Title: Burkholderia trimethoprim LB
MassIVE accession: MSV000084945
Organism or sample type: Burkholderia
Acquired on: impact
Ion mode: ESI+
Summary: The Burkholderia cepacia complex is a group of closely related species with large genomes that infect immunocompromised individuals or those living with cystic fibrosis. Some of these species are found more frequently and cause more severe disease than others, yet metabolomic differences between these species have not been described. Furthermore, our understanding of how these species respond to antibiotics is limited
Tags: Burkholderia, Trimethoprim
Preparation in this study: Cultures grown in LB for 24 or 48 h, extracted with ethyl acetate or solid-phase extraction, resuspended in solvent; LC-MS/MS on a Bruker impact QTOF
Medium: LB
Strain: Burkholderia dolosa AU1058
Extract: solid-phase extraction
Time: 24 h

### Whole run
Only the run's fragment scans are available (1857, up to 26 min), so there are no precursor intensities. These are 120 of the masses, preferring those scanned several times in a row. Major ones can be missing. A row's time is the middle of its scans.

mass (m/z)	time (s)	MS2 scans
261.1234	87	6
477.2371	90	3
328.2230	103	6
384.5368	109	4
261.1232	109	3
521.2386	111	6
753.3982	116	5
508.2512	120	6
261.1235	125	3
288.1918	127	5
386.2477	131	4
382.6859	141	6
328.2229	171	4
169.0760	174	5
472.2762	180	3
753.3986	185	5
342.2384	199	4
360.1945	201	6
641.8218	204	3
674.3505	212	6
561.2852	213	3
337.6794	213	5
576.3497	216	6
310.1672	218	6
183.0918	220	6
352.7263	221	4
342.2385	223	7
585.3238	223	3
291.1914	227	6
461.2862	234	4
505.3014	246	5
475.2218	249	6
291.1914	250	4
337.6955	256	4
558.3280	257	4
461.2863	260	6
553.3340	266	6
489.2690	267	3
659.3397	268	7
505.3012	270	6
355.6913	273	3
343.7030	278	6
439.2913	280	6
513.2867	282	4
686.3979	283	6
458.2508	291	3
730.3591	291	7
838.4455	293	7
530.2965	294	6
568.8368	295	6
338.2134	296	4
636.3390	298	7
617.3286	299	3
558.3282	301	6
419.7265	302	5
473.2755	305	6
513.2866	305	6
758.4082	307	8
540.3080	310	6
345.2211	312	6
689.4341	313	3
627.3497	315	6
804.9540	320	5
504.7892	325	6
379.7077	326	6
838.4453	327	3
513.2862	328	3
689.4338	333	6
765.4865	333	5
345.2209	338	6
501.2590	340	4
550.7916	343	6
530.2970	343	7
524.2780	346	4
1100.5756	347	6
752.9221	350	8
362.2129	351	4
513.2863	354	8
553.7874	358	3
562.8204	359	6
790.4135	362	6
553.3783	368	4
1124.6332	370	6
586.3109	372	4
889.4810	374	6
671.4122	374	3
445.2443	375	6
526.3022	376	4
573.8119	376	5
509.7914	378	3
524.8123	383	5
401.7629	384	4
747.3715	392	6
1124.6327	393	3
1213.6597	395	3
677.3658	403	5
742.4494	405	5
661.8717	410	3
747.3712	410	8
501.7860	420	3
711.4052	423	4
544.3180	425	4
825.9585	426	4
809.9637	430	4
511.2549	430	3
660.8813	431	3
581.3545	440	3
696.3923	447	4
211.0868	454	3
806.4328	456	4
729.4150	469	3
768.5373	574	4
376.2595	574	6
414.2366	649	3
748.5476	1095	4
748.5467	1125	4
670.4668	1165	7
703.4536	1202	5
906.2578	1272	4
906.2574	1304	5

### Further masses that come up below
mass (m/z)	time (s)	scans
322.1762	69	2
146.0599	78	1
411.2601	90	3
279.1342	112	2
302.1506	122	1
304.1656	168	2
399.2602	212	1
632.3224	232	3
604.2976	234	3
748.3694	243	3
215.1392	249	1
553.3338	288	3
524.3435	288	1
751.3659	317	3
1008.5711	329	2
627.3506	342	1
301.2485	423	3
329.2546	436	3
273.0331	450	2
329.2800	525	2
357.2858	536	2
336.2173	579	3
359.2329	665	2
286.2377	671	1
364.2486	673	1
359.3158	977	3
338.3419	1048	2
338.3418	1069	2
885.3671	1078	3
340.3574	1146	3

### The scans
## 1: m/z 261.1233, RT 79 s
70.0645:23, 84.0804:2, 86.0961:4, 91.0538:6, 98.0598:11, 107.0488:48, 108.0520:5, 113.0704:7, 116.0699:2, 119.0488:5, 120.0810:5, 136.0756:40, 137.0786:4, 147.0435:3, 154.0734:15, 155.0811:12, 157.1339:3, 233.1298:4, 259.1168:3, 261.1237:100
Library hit: cyclo(tyrosyl-prolyl); C14H16N2O3; [M+H]+; c1(O)ccc(CC2N=C(O)C3CCCN3C2=O)cc1. Belongs to Organic acids and derivatives / Carboxylic acids and derivatives.
Peak assignments:
- 155.0811 C7H11N2O2+ from *C1N=C(O)C2CCCN2C1=O
- 154.0734 C7H10N2O2+•
- 147.0435 C9H7O2+
- 136.0756 C8H10NO+ tyrosine immonium
- 119.0488 C8H7O+
- 113.0704 C5H9N2O+
- 107.0488 C7H7O+ hydroxybenzyl
- 98.0598 C5H8NO+
- 91.0538 C7H7+ benzyl/tropylium
- 70.0645 C4H8N+ pyrrolinium (proline/pyrrolidine immonium)

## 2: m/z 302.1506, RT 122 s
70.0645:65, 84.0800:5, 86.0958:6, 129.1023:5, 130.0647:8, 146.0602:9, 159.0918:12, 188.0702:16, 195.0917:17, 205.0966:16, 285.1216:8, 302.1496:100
[M+H]+ of C16H19N3O3; a weak lead is prolyltryptophan, O=C(O)C(Cc1c[nH]c2ccccc12)NC(=O)C1CCCN1 or something close to it. Estimated probability 0.67. Class: Carboxylic acids and derivatives.
Peak assignments:
- 302.1496 C16H20N3O3+ precursor
- 205.0966 C11H13N2O2+ (C5H7NO lost)
- 195.0917 C13H11N2+
- 188.0702 C11H10NO2+
- 159.0918 C10H11N2+
- 146.0602 C9H8NO+
- 130.0647 C9H8N+
- 129.1023 C6H13N2O+
- 86.0958 C5H12N+
- 84.0800 C5H10N+
- 70.0645 C4H8N+

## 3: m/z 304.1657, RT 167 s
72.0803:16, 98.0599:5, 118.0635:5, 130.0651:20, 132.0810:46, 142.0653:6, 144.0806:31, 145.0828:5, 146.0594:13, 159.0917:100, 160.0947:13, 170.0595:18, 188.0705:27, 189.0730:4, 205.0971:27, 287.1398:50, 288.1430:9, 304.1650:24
[M+H]+ of C16H21N3O3; a weak lead is tryptophylvaline, CC(C)C(NC(=O)C(N)Cc1c[nH]c2ccccc12)C(=O)O or something close to it. Estimated probability 0.57. Class: Carboxylic acids and derivatives.
Peak assignments:
- 304.1650 C16H22N3O3+ precursor
- 287.1398 C16H19N2O3+ (NH3 lost)
- 205.0971 C11H13N2O2+ (C5H9NO lost)
- 188.0705 C11H10NO2+
- 170.0595 C11H8NO+
- 159.0917 C10H11N2+
- 146.0594 C9H8NO+
- 144.0806 C10H10N+
- 142.0653 C10H8N+
- 132.0810 C9H10N+
- 130.0651 C9H8N+
- 98.0599 C5H8NO+
- 72.0803 C4H10N+

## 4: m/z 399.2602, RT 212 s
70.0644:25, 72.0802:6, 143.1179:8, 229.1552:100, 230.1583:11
[M+H]+ of C19H34N4O5; a weak lead is CCC(C)C(NC(=O)C1CCCN1C(=O)C(NC(=O)C(C)N)C(C)C)C(=O)O or something close to it. Estimated probability 0.52.
Peak assignments:
- 229.1552 C11H21N2O3+
- 143.1179 C7H15N2O+
- 72.0802 C4H10N+
- 70.0644 C4H8N+
Ranked candidates for C19H34N4O5 [M+H]+:
- CCC(C)C(NC(=O)C1CCCN1C(=O)C(NC(=O)C(C)N)C(C)C)C(=O)O, p=0.36
- CC(C)CC(NC(=O)C1CCCN1C(=O)C(NC(=O)C(C)N)C(C)C)C(=O)O (in silico), p=0.03
- something else, p=0.61

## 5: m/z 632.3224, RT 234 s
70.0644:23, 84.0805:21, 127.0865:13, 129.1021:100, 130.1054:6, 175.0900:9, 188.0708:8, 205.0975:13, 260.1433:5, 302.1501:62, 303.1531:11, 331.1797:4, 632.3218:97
[M+H]+ of C30H45N7O6S; probably CSCCC(NC(=O)C(C)N)C(=O)NC(CCCCN)C(=O)N1CCCC1C(=O)NC(Cc1c[nH]c2ccccc12)C(=O)O or a near isomer. Estimated probability 0.71. Class: Polypeptides.
Peak assignments:
- 632.3218 C30H46N7O6S+ precursor
- 205.0975 C11H13N2O2+
- 175.0900 C7H15N2OS+
- 129.1021 C6H13N2O+
- 127.0865 C6H11N2O+
- 84.0805 C5H10N+
- 70.0644 C4H8N+

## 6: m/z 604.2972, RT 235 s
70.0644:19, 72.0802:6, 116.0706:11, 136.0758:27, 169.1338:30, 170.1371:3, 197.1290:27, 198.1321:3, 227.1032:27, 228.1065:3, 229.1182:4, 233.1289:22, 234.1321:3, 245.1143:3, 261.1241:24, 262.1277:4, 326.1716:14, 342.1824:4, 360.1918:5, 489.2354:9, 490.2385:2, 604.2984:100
[M+H]+ of C29H41N5O9; probably beta-casochemotide-1, CC(C)C(NC(=O)C1CCCN1C(=O)C(N)Cc1ccc(O)cc1)C(=O)NC(CCC(=O)O)C(=O)N1CCCC1C(=O)O or a near isomer. Estimated probability 0.77. Class: Polypeptides.
Peak assignments:
- 604.2984 C29H42N5O9+ precursor
- 489.2354 C24H33N4O7+
- 360.1918 C19H26N3O4+
- 342.1824 C21H26O4+•
- 326.1716 C15H24N3O5+
- 261.1241 C14H17N2O3+
- 233.1289 C13H17N2O2+
- 229.1182 C10H17N2O4+
- 227.1032 C10H15N2O4+
- 197.1290 C10H17N2O2+
- 169.1338 C9H17N2O+
- 136.0758 C8H10NO+
- 116.0706 C5H10NO2+
- 72.0802 C4H10N+
- 70.0644 C4H8N+

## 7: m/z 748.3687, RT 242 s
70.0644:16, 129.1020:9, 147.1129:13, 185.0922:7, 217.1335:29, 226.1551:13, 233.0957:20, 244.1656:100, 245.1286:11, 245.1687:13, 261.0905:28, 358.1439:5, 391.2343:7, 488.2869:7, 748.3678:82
[M+H]+ of C35H53N7O9S; probably CSCCC(NC(=O)C(N)CCC(=O)O)C(=O)N1CCCC1C(=O)NC(Cc1ccccc1)C(=O)N1CCCC1C(=O)NC(CCCCN)C(=O)O or a near isomer. Estimated probability 0.77. Class: Polypeptides.
Peak assignments:
- 748.3678 C35H54N7O9S+ precursor
- 391.2343 C20H31N4O4+
- 245.1286 C14H17N2O2+
- 244.1656 C11H22N3O3+
- 226.1551 C11H20N3O2+
- 217.1335 C13H17N2O+
- 185.0922 C8H13N2O3+
- 147.1129 C6H15N2O2+
- 129.1020 C6H13N2O+
- 70.0644 C4H8N+

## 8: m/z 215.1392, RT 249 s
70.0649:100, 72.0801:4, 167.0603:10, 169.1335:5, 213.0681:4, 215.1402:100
[M+H]+ of C10H18N2O3; a weak lead is H-Pro-Val-OH, CC(C)C(NC(=O)C1CCCN1)C(=O)O or something close to it. Estimated probability 0.54. Class: Carboxylic acids and derivatives.
Peak assignments:
- 215.1402 C10H19N2O3+ precursor
- 169.1335 C9H17N2O+ (CH2O2 lost)
- 72.0801 C4H10N+
- 70.0649 C4H8N+

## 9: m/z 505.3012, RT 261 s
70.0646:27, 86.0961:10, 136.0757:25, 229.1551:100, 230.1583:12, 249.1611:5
[M+H]+ of C26H40N4O6; a weak lead is CCC(C)C(NC(=O)C1CCCN1C(=O)C(NC(=O)C(N)Cc1ccc(O)cc1)C(C)CC)C(=O)O or something close to it. Estimated probability 0.53.
Peak assignments:
- 229.1551 C11H21N2O3+
- 136.0757 C8H10NO+
- 86.0961 C5H12N+
- 70.0646 C4H8N+

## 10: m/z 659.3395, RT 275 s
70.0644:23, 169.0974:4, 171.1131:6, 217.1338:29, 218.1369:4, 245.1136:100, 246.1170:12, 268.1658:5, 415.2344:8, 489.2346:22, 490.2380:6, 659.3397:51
[M+H]+ of C32H46N6O9; probably CC(NC(=O)C(N)C(C)C)C(=O)N1CCCC1C(=O)NC(Cc1ccccc1)C(=O)N1CCCC1C(=O)NC(CCC(=O)O)C(=O)O or a near isomer. Estimated probability 0.79. Class: Carboxylic acids and derivatives.
Peak assignments:
- 659.3397 C32H47N6O9+ precursor
- 489.2346 C24H33N4O7+
- 415.2344 C22H31N4O4+
- 268.1658 C13H22N3O3+
- 217.1338 C13H17N2O+
- 171.1131 C8H15N2O2+
- 169.0974 C8H13N2O2+
- 70.0644 C4H8N+

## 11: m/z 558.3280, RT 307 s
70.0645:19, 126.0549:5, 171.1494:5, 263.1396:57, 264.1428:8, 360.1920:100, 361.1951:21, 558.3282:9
[M+H]+ of C29H43N5O6; probably CC(C)C(N)C(=O)NC(C(=O)N1CCCC1C(=O)N1CCCC1C(=O)NC(Cc1ccccc1)C(=O)O)C(C)C or a near isomer. Estimated probability 0.79. Class: Polypeptides.
Peak assignments:
- 558.3282 C29H44N5O6+ precursor
- 360.1920 C19H26N3O4+
- 263.1396 C14H19N2O3+
- 171.1494 C9H19N2O+
- 126.0549 C6H8NO2+
- 70.0645 C4H8N+

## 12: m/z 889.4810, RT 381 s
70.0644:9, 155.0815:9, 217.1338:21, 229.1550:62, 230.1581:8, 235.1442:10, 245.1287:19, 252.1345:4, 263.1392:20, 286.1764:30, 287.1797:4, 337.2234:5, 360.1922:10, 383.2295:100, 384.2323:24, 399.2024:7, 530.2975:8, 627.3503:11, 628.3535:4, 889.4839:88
[M+H]+ of C46H64N8O10; a weak lead is CCC(C)C(NC(=O)C1CCCN1C(=O)CNC(=O)C1CCCN1C(=O)C(Cc1ccccc1)NC(=O)C1CCCN1C(=O)C(Cc1ccc(O)cc1)NC(=O)C(N)C(C)C)C(=O)O or something close to it. Estimated probability 0.51. Class: Carboxylic acids and derivatives.
Peak assignments:
- 889.4839 C46H65N8O10+ precursor
- 627.3503 C32H47N6O7+
- 337.2234 C17H29N4O3+
- 286.1764 C13H24N3O4+
- 263.1392 C14H19N2O3+
- 252.1345 C12H18N3O3+
- 245.1287 C14H17N2O2+
- 235.1442 C13H19N2O2+
- 229.1550 C11H21N2O3+
- 217.1338 C13H17N2O+
- 155.0815 C7H11N2O2+
- 70.0644 C4H8N+
Ranked candidates for C46H64N8O10 [M+H]+:
- CCC(C)C(NC(=O)C1CCCN1C(=O)CNC(=O)C1CCCN1C(=O)C(Cc1ccccc1)NC(=O)C1CCCN1C(=O)C(Cc1ccc(O)cc1)NC(=O)C(N)C(C)C)C(=O)O, p=0.38
- something else, p=0.62

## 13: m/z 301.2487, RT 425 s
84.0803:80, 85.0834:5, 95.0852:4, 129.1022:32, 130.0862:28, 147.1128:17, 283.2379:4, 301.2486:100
Tentatively Lys-C10:0, CCCCCCCCCC(=O)NC(CCCCN)C(=O)O (C16H32N2O3, [M+H]+). Estimated probability 0.66. Class: Carboxylic acids and derivatives.
Peak assignments:
- 301.2486 C16H33N2O3+ precursor
- 283.2379 C16H31N2O2+ (H2O lost)
- 147.1128 C6H15N2O2+
- 130.0862 C6H12NO2+
- 129.1022 C6H13N2O+
- 95.0852 C7H11+
- 84.0803 C5H10N+
Ranked candidates for C16H32N2O3 [M+H]+:
- Lys-C10:0, CCCCCCCCCC(=O)NC(CCCCN)C(=O)O, p=0.66
- something else, p=0.34

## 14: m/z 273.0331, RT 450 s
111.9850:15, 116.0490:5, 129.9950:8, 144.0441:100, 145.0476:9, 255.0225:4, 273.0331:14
[M+H]+ of C13H8N2O3S, probably Indolokine A5, O=C(O)c1csc(C(=O)c2c[nH]c3ccccc23)n1. Estimated probability 0.74. Class: Indoles and derivatives.
Peak assignments:
- 273.0331 C13H9N2O3S+ precursor
- 255.0225 C13H7N2O2S+ (H2O lost)
- 144.0441 C9H6NO+ from *C(=O)c1c[nH]c2ccccc12
- 129.9950 C4H4NO2S+ from *c1nc(C(=O)O)cs1
- 116.0490 C8H6N+ from *c1c[nH]c2ccccc12
- 111.9850 C4H2NOS+
Ranked candidates for C13H8N2O3S [M+H]+:
- Indolokine A5, O=C(O)c1csc(C(=O)c2c[nH]c3ccccc23)n1, p=0.74
- 1H-indole-3-carbonyl 1,3-thiazole-4-carboxylate, O=C(OC(=O)c1c[nH]c2ccccc12)c1cscn1, p=0.03
- something else, p=0.23

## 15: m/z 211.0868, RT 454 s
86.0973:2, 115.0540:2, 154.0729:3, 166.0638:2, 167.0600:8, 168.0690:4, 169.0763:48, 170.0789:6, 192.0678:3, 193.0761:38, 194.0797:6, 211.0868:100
[M+H]+ of 1-acetyl beta carboline (C13H10N2O); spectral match. CC(=O)c1nccc2c1[nH]c1ccccc12 A positional isomer or stereoisomer could give the same spectrum. (Harmala alkaloids).
Peak assignments:
- 211.0868 C13H11N2O+ precursor
- 193.0761 C13H9N2+ (H2O lost)
- 169.0763 C11H9N2+ (C2H2O lost)
- 167.0600 C11H7N2+ (C2H4O lost)

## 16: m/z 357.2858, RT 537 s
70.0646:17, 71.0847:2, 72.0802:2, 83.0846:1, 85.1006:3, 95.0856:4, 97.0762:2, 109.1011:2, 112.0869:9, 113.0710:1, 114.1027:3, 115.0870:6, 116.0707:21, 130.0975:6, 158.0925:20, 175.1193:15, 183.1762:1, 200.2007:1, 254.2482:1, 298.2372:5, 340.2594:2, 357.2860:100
Level 2: Arg-C12:0 | C18H36N4O3 | [M+H]+ | CCCCCCCCCCCC(=O)NC(CCCN=C(N)N)C(=O)O Chain, branch and double-bond positions are not determined. Class: Organic acids and derivatives > Carboxylic acids and derivatives.
Peak assignments:
- 357.2860 C18H37N4O3+ precursor
- 340.2594 C18H34N3O3+ (NH3 lost)
- 298.2372 C17H32NO3+ (CH5N3 lost)
- 254.2482 C16H32NO+
- 200.2007 C12H26NO+
- 175.1193 C6H15N4O2+
- 158.0925 C6H12N3O2+
- 130.0975 C5H12N3O+
- 116.0707 C5H10NO2+
- 115.0870 C5H11N2O+
- 114.1027 C5H12N3+
- 113.0710 C5H9N2O+
- 112.0869 C5H10N3+
- 109.1011 C8H13+
- 97.0762 C5H9N2+
- 95.0856 C7H11+
- 85.1006 C6H13+
- 83.0846 C6H11+
- 72.0802 C4H10N+
- 71.0847 C5H11+
- 70.0646 C4H8N+

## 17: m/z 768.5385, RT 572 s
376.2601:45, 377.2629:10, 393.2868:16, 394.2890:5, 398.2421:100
Tentatively CC(C)(C)C(=O)Nc1cc(NC(=O)C(C)(C)C)cc(NC(=O)C(C)(C)C)c1 (C21H33N3O3, [2M+NH4]+). Estimated probability 0.64. Class: Benzene and substituted derivatives. Another ion of the same compound would help confirm this.
Peak assignments:
- 393.2868 C21H37N4O3+
- 376.2601 C21H34N3O3+

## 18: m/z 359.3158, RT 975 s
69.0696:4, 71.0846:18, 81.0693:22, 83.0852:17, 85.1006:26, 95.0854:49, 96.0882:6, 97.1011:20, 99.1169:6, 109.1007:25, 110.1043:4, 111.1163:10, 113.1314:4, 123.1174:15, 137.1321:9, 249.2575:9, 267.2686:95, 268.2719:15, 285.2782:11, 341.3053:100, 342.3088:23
[M+H]+ of C21H42O4. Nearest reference: MG 18:0; the fit is partial. The spectrum gives chain length, not branching or attachment site. Class: monoacylglycerol.
Peak assignments:
- 341.3053 C21H41O3+ (H2O lost)
- 285.2782 C18H37O2+ (C3H6O2 lost)
- 267.2686 C18H35O+ (C3H8O3 lost)
- 249.2575 C18H33+
- 137.1321 C10H17+
- 123.1174 C9H15+
- 111.1163 C8H15+
- 109.1007 C8H13+
- 99.1169 C7H15+
- 97.1011 C7H13+
- 95.0854 C7H11+
- 85.1006 C6H13+
- 83.0852 C6H11+
- 81.0693 C6H9+
- 71.0846 C5H11+
- 69.0696 C5H9+

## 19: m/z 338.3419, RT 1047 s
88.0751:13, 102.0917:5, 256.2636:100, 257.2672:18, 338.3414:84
[M+H]+ of C22H43NO; probably N-cyclohexylhexadecanamide, CCCCCCCCCCCCCCCC(=O)NC1CCCCC1 or a near isomer. Estimated probability 0.75. Class: Fatty Acyls.
Peak assignments:
- 338.3414 C22H44NO+ precursor
- 256.2636 C16H34NO+ (C6H10 lost)
- 102.0917 C5H12NO+
- 88.0751 C4H10NO+

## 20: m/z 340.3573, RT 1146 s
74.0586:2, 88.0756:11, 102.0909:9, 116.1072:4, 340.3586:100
[M+H]+ of C22H45NO; a weak lead is Docosanamide, CCCCCCCCCCCCCCCCCCCCCC(N)=O or something close to it. Estimated probability 0.69. Class: Fatty Acyls.
Peak assignments:
- 340.3586 C22H46NO+ precursor
- 116.1072 C6H14NO+
- 102.0909 C5H12NO+
- 88.0756 C4H10NO+

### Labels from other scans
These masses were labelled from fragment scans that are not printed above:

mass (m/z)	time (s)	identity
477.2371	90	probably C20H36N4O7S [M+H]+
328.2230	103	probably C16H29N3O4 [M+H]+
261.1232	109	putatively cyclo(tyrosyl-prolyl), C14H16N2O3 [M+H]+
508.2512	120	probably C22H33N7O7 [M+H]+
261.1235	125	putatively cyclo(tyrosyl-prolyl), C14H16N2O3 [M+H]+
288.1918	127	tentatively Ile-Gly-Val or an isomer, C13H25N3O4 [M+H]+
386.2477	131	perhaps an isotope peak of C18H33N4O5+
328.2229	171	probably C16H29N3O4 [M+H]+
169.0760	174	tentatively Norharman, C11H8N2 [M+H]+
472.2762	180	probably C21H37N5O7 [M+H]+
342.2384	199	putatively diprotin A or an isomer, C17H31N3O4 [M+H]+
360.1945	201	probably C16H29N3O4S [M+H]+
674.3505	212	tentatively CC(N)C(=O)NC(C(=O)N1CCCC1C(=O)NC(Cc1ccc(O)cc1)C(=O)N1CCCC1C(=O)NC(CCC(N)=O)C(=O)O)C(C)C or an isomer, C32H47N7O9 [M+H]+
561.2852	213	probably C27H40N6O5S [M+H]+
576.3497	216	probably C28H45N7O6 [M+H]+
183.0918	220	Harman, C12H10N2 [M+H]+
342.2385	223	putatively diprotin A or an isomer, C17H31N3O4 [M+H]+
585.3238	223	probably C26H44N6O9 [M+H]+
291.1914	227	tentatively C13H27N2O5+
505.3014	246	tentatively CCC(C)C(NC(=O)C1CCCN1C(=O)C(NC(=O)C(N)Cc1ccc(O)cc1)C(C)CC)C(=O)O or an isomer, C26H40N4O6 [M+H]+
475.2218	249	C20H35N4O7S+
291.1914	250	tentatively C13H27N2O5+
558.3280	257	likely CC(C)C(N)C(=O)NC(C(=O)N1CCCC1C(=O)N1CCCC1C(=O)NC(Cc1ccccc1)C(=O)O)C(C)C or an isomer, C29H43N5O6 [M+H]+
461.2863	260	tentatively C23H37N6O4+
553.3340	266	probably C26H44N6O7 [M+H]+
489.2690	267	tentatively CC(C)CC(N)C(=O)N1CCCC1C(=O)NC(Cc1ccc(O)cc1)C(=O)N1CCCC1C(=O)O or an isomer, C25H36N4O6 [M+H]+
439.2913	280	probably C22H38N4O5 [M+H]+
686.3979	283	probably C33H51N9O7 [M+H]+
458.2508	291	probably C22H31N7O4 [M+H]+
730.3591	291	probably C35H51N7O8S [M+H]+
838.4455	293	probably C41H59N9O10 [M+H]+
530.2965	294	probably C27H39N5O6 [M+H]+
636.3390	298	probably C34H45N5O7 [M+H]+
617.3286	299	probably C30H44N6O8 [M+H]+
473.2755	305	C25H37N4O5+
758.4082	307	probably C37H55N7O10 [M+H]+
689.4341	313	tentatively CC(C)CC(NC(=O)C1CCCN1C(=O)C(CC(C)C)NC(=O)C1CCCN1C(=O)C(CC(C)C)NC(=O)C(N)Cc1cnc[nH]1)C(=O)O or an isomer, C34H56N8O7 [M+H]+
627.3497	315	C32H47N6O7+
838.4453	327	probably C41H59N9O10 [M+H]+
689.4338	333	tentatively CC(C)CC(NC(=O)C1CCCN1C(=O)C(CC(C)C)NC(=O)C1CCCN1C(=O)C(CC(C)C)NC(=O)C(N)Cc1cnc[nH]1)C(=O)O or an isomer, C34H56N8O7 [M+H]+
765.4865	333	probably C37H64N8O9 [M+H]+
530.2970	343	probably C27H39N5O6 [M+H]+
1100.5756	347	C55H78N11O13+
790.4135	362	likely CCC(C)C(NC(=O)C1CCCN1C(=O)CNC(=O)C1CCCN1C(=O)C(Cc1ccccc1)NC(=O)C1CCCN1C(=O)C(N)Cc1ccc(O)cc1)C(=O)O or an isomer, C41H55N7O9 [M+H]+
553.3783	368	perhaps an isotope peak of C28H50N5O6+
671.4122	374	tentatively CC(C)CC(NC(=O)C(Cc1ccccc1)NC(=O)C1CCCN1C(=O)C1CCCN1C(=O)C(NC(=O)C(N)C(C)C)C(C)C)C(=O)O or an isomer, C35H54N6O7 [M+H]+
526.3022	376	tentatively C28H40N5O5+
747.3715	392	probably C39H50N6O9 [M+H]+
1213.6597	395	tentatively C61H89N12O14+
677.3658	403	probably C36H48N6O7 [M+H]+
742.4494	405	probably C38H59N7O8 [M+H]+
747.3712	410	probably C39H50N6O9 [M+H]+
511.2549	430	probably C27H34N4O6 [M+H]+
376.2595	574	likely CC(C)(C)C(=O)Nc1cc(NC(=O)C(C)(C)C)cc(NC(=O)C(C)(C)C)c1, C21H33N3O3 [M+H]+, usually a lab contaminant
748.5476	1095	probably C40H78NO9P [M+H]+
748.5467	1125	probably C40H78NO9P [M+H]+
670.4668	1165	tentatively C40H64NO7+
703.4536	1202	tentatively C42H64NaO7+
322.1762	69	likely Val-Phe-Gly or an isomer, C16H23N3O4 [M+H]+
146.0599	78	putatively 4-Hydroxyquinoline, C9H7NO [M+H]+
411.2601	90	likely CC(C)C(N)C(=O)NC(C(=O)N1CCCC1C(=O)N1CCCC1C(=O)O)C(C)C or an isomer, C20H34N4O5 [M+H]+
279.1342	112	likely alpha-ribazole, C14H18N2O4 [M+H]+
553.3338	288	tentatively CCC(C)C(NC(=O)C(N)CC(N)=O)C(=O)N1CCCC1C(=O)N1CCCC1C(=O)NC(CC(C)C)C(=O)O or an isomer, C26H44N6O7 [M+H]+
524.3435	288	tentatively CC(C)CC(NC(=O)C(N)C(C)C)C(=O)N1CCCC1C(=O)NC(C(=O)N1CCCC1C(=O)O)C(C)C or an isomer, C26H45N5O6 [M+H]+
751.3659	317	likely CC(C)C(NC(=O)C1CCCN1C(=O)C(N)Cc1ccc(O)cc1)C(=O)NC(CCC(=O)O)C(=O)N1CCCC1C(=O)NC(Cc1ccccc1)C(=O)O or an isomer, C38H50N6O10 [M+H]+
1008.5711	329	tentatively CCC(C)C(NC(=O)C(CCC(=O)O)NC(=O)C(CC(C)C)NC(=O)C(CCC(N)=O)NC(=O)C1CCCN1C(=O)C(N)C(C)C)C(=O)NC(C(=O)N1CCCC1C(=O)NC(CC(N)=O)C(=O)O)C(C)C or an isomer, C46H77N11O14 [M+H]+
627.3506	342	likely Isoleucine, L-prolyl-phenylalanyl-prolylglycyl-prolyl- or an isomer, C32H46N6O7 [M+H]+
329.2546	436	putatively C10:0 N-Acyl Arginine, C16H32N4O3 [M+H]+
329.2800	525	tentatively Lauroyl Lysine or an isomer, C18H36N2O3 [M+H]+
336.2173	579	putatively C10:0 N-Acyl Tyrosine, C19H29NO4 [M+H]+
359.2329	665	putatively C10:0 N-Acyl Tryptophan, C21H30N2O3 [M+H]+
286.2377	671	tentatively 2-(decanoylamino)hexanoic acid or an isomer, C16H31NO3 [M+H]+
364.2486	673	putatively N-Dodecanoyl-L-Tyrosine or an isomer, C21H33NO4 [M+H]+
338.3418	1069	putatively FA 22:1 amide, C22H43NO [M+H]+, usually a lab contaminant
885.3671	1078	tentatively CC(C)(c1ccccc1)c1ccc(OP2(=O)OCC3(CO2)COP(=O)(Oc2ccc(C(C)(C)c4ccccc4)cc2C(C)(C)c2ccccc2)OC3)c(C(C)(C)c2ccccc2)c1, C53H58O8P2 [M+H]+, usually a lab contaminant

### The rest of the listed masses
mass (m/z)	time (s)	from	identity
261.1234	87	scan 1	putatively cyclo(tyrosyl-prolyl), C14H16N2O3 [M+H]+
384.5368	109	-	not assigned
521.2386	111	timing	probably [2M+H]+ of the molecule that gives 261.1232 (putatively cyclo(tyrosyl-prolyl))
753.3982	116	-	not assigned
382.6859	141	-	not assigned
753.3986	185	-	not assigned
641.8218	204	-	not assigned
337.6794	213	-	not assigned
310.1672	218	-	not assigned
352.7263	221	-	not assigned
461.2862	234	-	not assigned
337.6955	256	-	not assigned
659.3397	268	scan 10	likely CC(NC(=O)C(N)C(C)C)C(=O)N1CCCC1C(=O)NC(Cc1ccccc1)C(=O)N1CCCC1C(=O)NC(CCC(=O)O)C(=O)O or an isomer, C32H46N6O9 [M+H]+
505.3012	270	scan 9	tentatively CCC(C)C(NC(=O)C1CCCN1C(=O)C(NC(=O)C(N)Cc1ccc(O)cc1)C(C)CC)C(=O)O or an isomer, C26H40N4O6 [M+H]+
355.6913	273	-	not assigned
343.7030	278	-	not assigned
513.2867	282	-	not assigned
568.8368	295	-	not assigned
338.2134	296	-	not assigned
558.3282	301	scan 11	likely CC(C)C(N)C(=O)NC(C(=O)N1CCCC1C(=O)N1CCCC1C(=O)NC(Cc1ccccc1)C(=O)O)C(C)C or an isomer, C29H43N5O6 [M+H]+
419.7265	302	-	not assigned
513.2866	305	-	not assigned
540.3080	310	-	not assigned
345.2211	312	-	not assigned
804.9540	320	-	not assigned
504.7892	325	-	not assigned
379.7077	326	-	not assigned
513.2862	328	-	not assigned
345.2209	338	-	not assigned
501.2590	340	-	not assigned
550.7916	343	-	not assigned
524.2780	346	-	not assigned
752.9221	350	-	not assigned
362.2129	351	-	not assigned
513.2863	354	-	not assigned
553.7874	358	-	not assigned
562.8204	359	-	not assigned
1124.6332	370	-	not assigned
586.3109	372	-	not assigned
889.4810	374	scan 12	tentatively CCC(C)C(NC(=O)C1CCCN1C(=O)CNC(=O)C1CCCN1C(=O)C(Cc1ccccc1)NC(=O)C1CCCN1C(=O)C(Cc1ccc(O)cc1)NC(=O)C(N)C(C)C)C(=O)O or an isomer, C46H64N8O10 [M+H]+
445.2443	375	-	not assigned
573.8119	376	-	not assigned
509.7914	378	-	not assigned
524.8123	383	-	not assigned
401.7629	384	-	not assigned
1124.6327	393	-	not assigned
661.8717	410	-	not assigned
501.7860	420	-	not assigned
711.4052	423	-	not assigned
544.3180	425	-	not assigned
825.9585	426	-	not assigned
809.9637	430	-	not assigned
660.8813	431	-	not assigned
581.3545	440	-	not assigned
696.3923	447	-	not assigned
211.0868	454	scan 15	putatively 1-acetyl beta carboline, C13H10N2O [M+H]+
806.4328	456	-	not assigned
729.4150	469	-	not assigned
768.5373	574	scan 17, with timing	probably [2M+NH4]+ of the molecule that gives 376.2595 (C21H33N3O3), usually a lab contaminant
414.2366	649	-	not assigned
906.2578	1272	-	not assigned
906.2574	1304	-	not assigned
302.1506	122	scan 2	tentatively prolyltryptophan or an isomer, C16H19N3O3 [M+H]+
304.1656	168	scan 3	tentatively tryptophylvaline or an isomer, C16H21N3O3 [M+H]+
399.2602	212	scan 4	tentatively CCC(C)C(NC(=O)C1CCCN1C(=O)C(NC(=O)C(C)N)C(C)C)C(=O)O or an isomer, C19H34N4O5 [M+H]+
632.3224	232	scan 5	likely CSCCC(NC(=O)C(C)N)C(=O)NC(CCCCN)C(=O)N1CCCC1C(=O)NC(Cc1c[nH]c2ccccc12)C(=O)O or an isomer, C30H45N7O6S [M+H]+
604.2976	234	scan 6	likely beta-casochemotide-1 or an isomer, C29H41N5O9 [M+H]+
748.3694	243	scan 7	likely CSCCC(NC(=O)C(N)CCC(=O)O)C(=O)N1CCCC1C(=O)NC(Cc1ccccc1)C(=O)N1CCCC1C(=O)NC(CCCCN)C(=O)O or an isomer, C35H53N7O9S [M+H]+
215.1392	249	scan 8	tentatively H-Pro-Val-OH or an isomer, C10H18N2O3 [M+H]+
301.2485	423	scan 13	tentatively Lys-C10:0, C16H32N2O3 [M+H]+
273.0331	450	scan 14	likely Indolokine A5, C13H8N2O3S [M+H]+
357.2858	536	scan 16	putatively Arg-C12:0 or an isomer, C18H36N4O3 [M+H]+
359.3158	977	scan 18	tentatively MG 18:0 or an isomer, C21H42O4 [M+H]+
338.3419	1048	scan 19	likely N-cyclohexylhexadecanamide or an isomer, C22H43NO [M+H]+, usually a lab contaminant
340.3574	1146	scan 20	tentatively Docosanamide or an isomer, C22H45NO [M+H]+, usually a lab contaminant

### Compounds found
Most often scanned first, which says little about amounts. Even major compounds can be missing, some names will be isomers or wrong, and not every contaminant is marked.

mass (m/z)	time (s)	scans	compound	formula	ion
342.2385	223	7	putatively diprotin A or an isomer	C17H31N3O4	[M+H]+
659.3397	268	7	likely CC(NC(=O)C(N)C(C)C)C(=O)N1CCCC1C(=O)NC(Cc1ccccc1)C(=O)N1CCCC1C(=O)NC(CCC(=O)O)C(=O)O or an isomer	C32H46N6O9	[M+H]+
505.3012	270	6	tentatively CCC(C)C(NC(=O)C1CCCN1C(=O)C(NC(=O)C(N)Cc1ccc(O)cc1)C(C)CC)C(=O)O or an isomer	C26H40N4O6	[M+H]+
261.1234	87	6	putatively cyclo(tyrosyl-prolyl)	C14H16N2O3	[M+H]+
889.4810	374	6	tentatively CCC(C)C(NC(=O)C1CCCN1C(=O)CNC(=O)C1CCCN1C(=O)C(Cc1ccccc1)NC(=O)C1CCCN1C(=O)C(Cc1ccc(O)cc1)NC(=O)C(N)C(C)C)C(=O)O or an isomer	C46H64N8O10	[M+H]+
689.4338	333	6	tentatively CC(C)CC(NC(=O)C1CCCN1C(=O)C(CC(C)C)NC(=O)C1CCCN1C(=O)C(CC(C)C)NC(=O)C(N)Cc1cnc[nH]1)C(=O)O or an isomer	C34H56N8O7	[M+H]+
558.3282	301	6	likely CC(C)C(N)C(=O)NC(C(=O)N1CCCC1C(=O)N1CCCC1C(=O)NC(Cc1ccccc1)C(=O)O)C(C)C or an isomer	C29H43N5O6	[M+H]+
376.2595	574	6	likely CC(C)(C)C(=O)Nc1cc(NC(=O)C(C)(C)C)cc(NC(=O)C(C)(C)C)c1, usually a lab contaminant	C21H33N3O3	[M+H]+
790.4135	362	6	likely CCC(C)C(NC(=O)C1CCCN1C(=O)CNC(=O)C1CCCN1C(=O)C(Cc1ccccc1)NC(=O)C1CCCN1C(=O)C(N)Cc1ccc(O)cc1)C(=O)O or an isomer	C41H55N7O9	[M+H]+
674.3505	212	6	tentatively CC(N)C(=O)NC(C(=O)N1CCCC1C(=O)NC(Cc1ccc(O)cc1)C(=O)N1CCCC1C(=O)NC(CCC(N)=O)C(=O)O)C(C)C or an isomer	C32H47N7O9	[M+H]+
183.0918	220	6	Harman	C12H10N2	[M+H]+
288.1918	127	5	tentatively Ile-Gly-Val or an isomer	C13H25N3O4	[M+H]+
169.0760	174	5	tentatively Norharman	C11H8N2	[M+H]+
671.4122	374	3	tentatively CC(C)CC(NC(=O)C(Cc1ccccc1)NC(=O)C1CCCN1C(=O)C1CCCN1C(=O)C(NC(=O)C(N)C(C)C)C(C)C)C(=O)O or an isomer	C35H54N6O7	[M+H]+
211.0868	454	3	putatively 1-acetyl beta carboline	C13H10N2O	[M+H]+
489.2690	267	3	tentatively CC(C)CC(N)C(=O)N1CCCC1C(=O)NC(Cc1ccc(O)cc1)C(=O)N1CCCC1C(=O)O or an isomer	C25H36N4O6	[M+H]+
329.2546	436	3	putatively C10:0 N-Acyl Arginine	C16H32N4O3	[M+H]+
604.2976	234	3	likely beta-casochemotide-1 or an isomer	C29H41N5O9	[M+H]+
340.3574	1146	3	tentatively Docosanamide or an isomer, usually a lab contaminant	C22H45NO	[M+H]+
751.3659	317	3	likely CC(C)C(NC(=O)C1CCCN1C(=O)C(N)Cc1ccc(O)cc1)C(=O)NC(CCC(=O)O)C(=O)N1CCCC1C(=O)NC(Cc1ccccc1)C(=O)O or an isomer	C38H50N6O10	[M+H]+
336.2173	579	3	putatively C10:0 N-Acyl Tyrosine	C19H29NO4	[M+H]+
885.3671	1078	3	tentatively CC(C)(c1ccccc1)c1ccc(OP2(=O)OCC3(CO2)COP(=O)(Oc2ccc(C(C)(C)c4ccccc4)cc2C(C)(C)c2ccccc2)OC3)c(C(C)(C)c2ccccc2)c1, usually a lab contaminant	C53H58O8P2	[M+H]+
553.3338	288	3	tentatively CCC(C)C(NC(=O)C(N)CC(N)=O)C(=O)N1CCCC1C(=O)N1CCCC1C(=O)NC(CC(C)C)C(=O)O or an isomer	C26H44N6O7	[M+H]+
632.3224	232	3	likely CSCCC(NC(=O)C(C)N)C(=O)NC(CCCCN)C(=O)N1CCCC1C(=O)NC(Cc1c[nH]c2ccccc12)C(=O)O or an isomer	C30H45N7O6S	[M+H]+
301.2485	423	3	tentatively Lys-C10:0	C16H32N2O3	[M+H]+
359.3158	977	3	tentatively MG 18:0 or an isomer	C21H42O4	[M+H]+
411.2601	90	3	likely CC(C)C(N)C(=O)NC(C(=O)N1CCCC1C(=O)N1CCCC1C(=O)O)C(C)C or an isomer	C20H34N4O5	[M+H]+
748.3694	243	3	likely CSCCC(NC(=O)C(N)CCC(=O)O)C(=O)N1CCCC1C(=O)NC(Cc1ccccc1)C(=O)N1CCCC1C(=O)NC(CCCCN)C(=O)O or an isomer	C35H53N7O9S	[M+H]+
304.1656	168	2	tentatively tryptophylvaline or an isomer	C16H21N3O3	[M+H]+
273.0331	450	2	likely Indolokine A5	C13H8N2O3S	[M+H]+
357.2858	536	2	putatively Arg-C12:0 or an isomer	C18H36N4O3	[M+H]+
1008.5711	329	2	tentatively CCC(C)C(NC(=O)C(CCC(=O)O)NC(=O)C(CC(C)C)NC(=O)C(CCC(N)=O)NC(=O)C1CCCN1C(=O)C(N)C(C)C)C(=O)NC(C(=O)N1CCCC1C(=O)NC(CC(N)=O)C(=O)O)C(C)C or an isomer	C46H77N11O14	[M+H]+
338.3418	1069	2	putatively FA 22:1 amide, usually a lab contaminant	C22H43NO	[M+H]+
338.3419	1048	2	likely N-cyclohexylhexadecanamide or an isomer, usually a lab contaminant	C22H43NO	[M+H]+
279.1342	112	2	likely alpha-ribazole	C14H18N2O4	[M+H]+
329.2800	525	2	tentatively Lauroyl Lysine or an isomer	C18H36N2O3	[M+H]+
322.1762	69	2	likely Val-Phe-Gly or an isomer	C16H23N3O4	[M+H]+
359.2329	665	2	putatively C10:0 N-Acyl Tryptophan	C21H30N2O3	[M+H]+
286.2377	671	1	tentatively 2-(decanoylamino)hexanoic acid or an isomer	C16H31NO3	[M+H]+
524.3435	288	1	tentatively CC(C)CC(NC(=O)C(N)C(C)C)C(=O)N1CCCC1C(=O)NC(C(=O)N1CCCC1C(=O)O)C(C)C or an isomer	C26H45N5O6	[M+H]+
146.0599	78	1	putatively 4-Hydroxyquinoline	C9H7NO	[M+H]+
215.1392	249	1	tentatively H-Pro-Val-OH or an isomer	C10H18N2O3	[M+H]+
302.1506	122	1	tentatively prolyltryptophan or an isomer	C16H19N3O3	[M+H]+
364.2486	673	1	putatively N-Dodecanoyl-L-Tyrosine or an isomer	C21H33NO4	[M+H]+
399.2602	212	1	tentatively CCC(C)C(NC(=O)C1CCCN1C(=O)C(NC(=O)C(C)N)C(C)C)C(=O)O or an isomer	C19H34N4O5	[M+H]+
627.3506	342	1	likely Isoleucine, L-prolyl-phenylalanyl-prolylglycyl-prolyl- or an isomer	C32H46N6O7	[M+H]+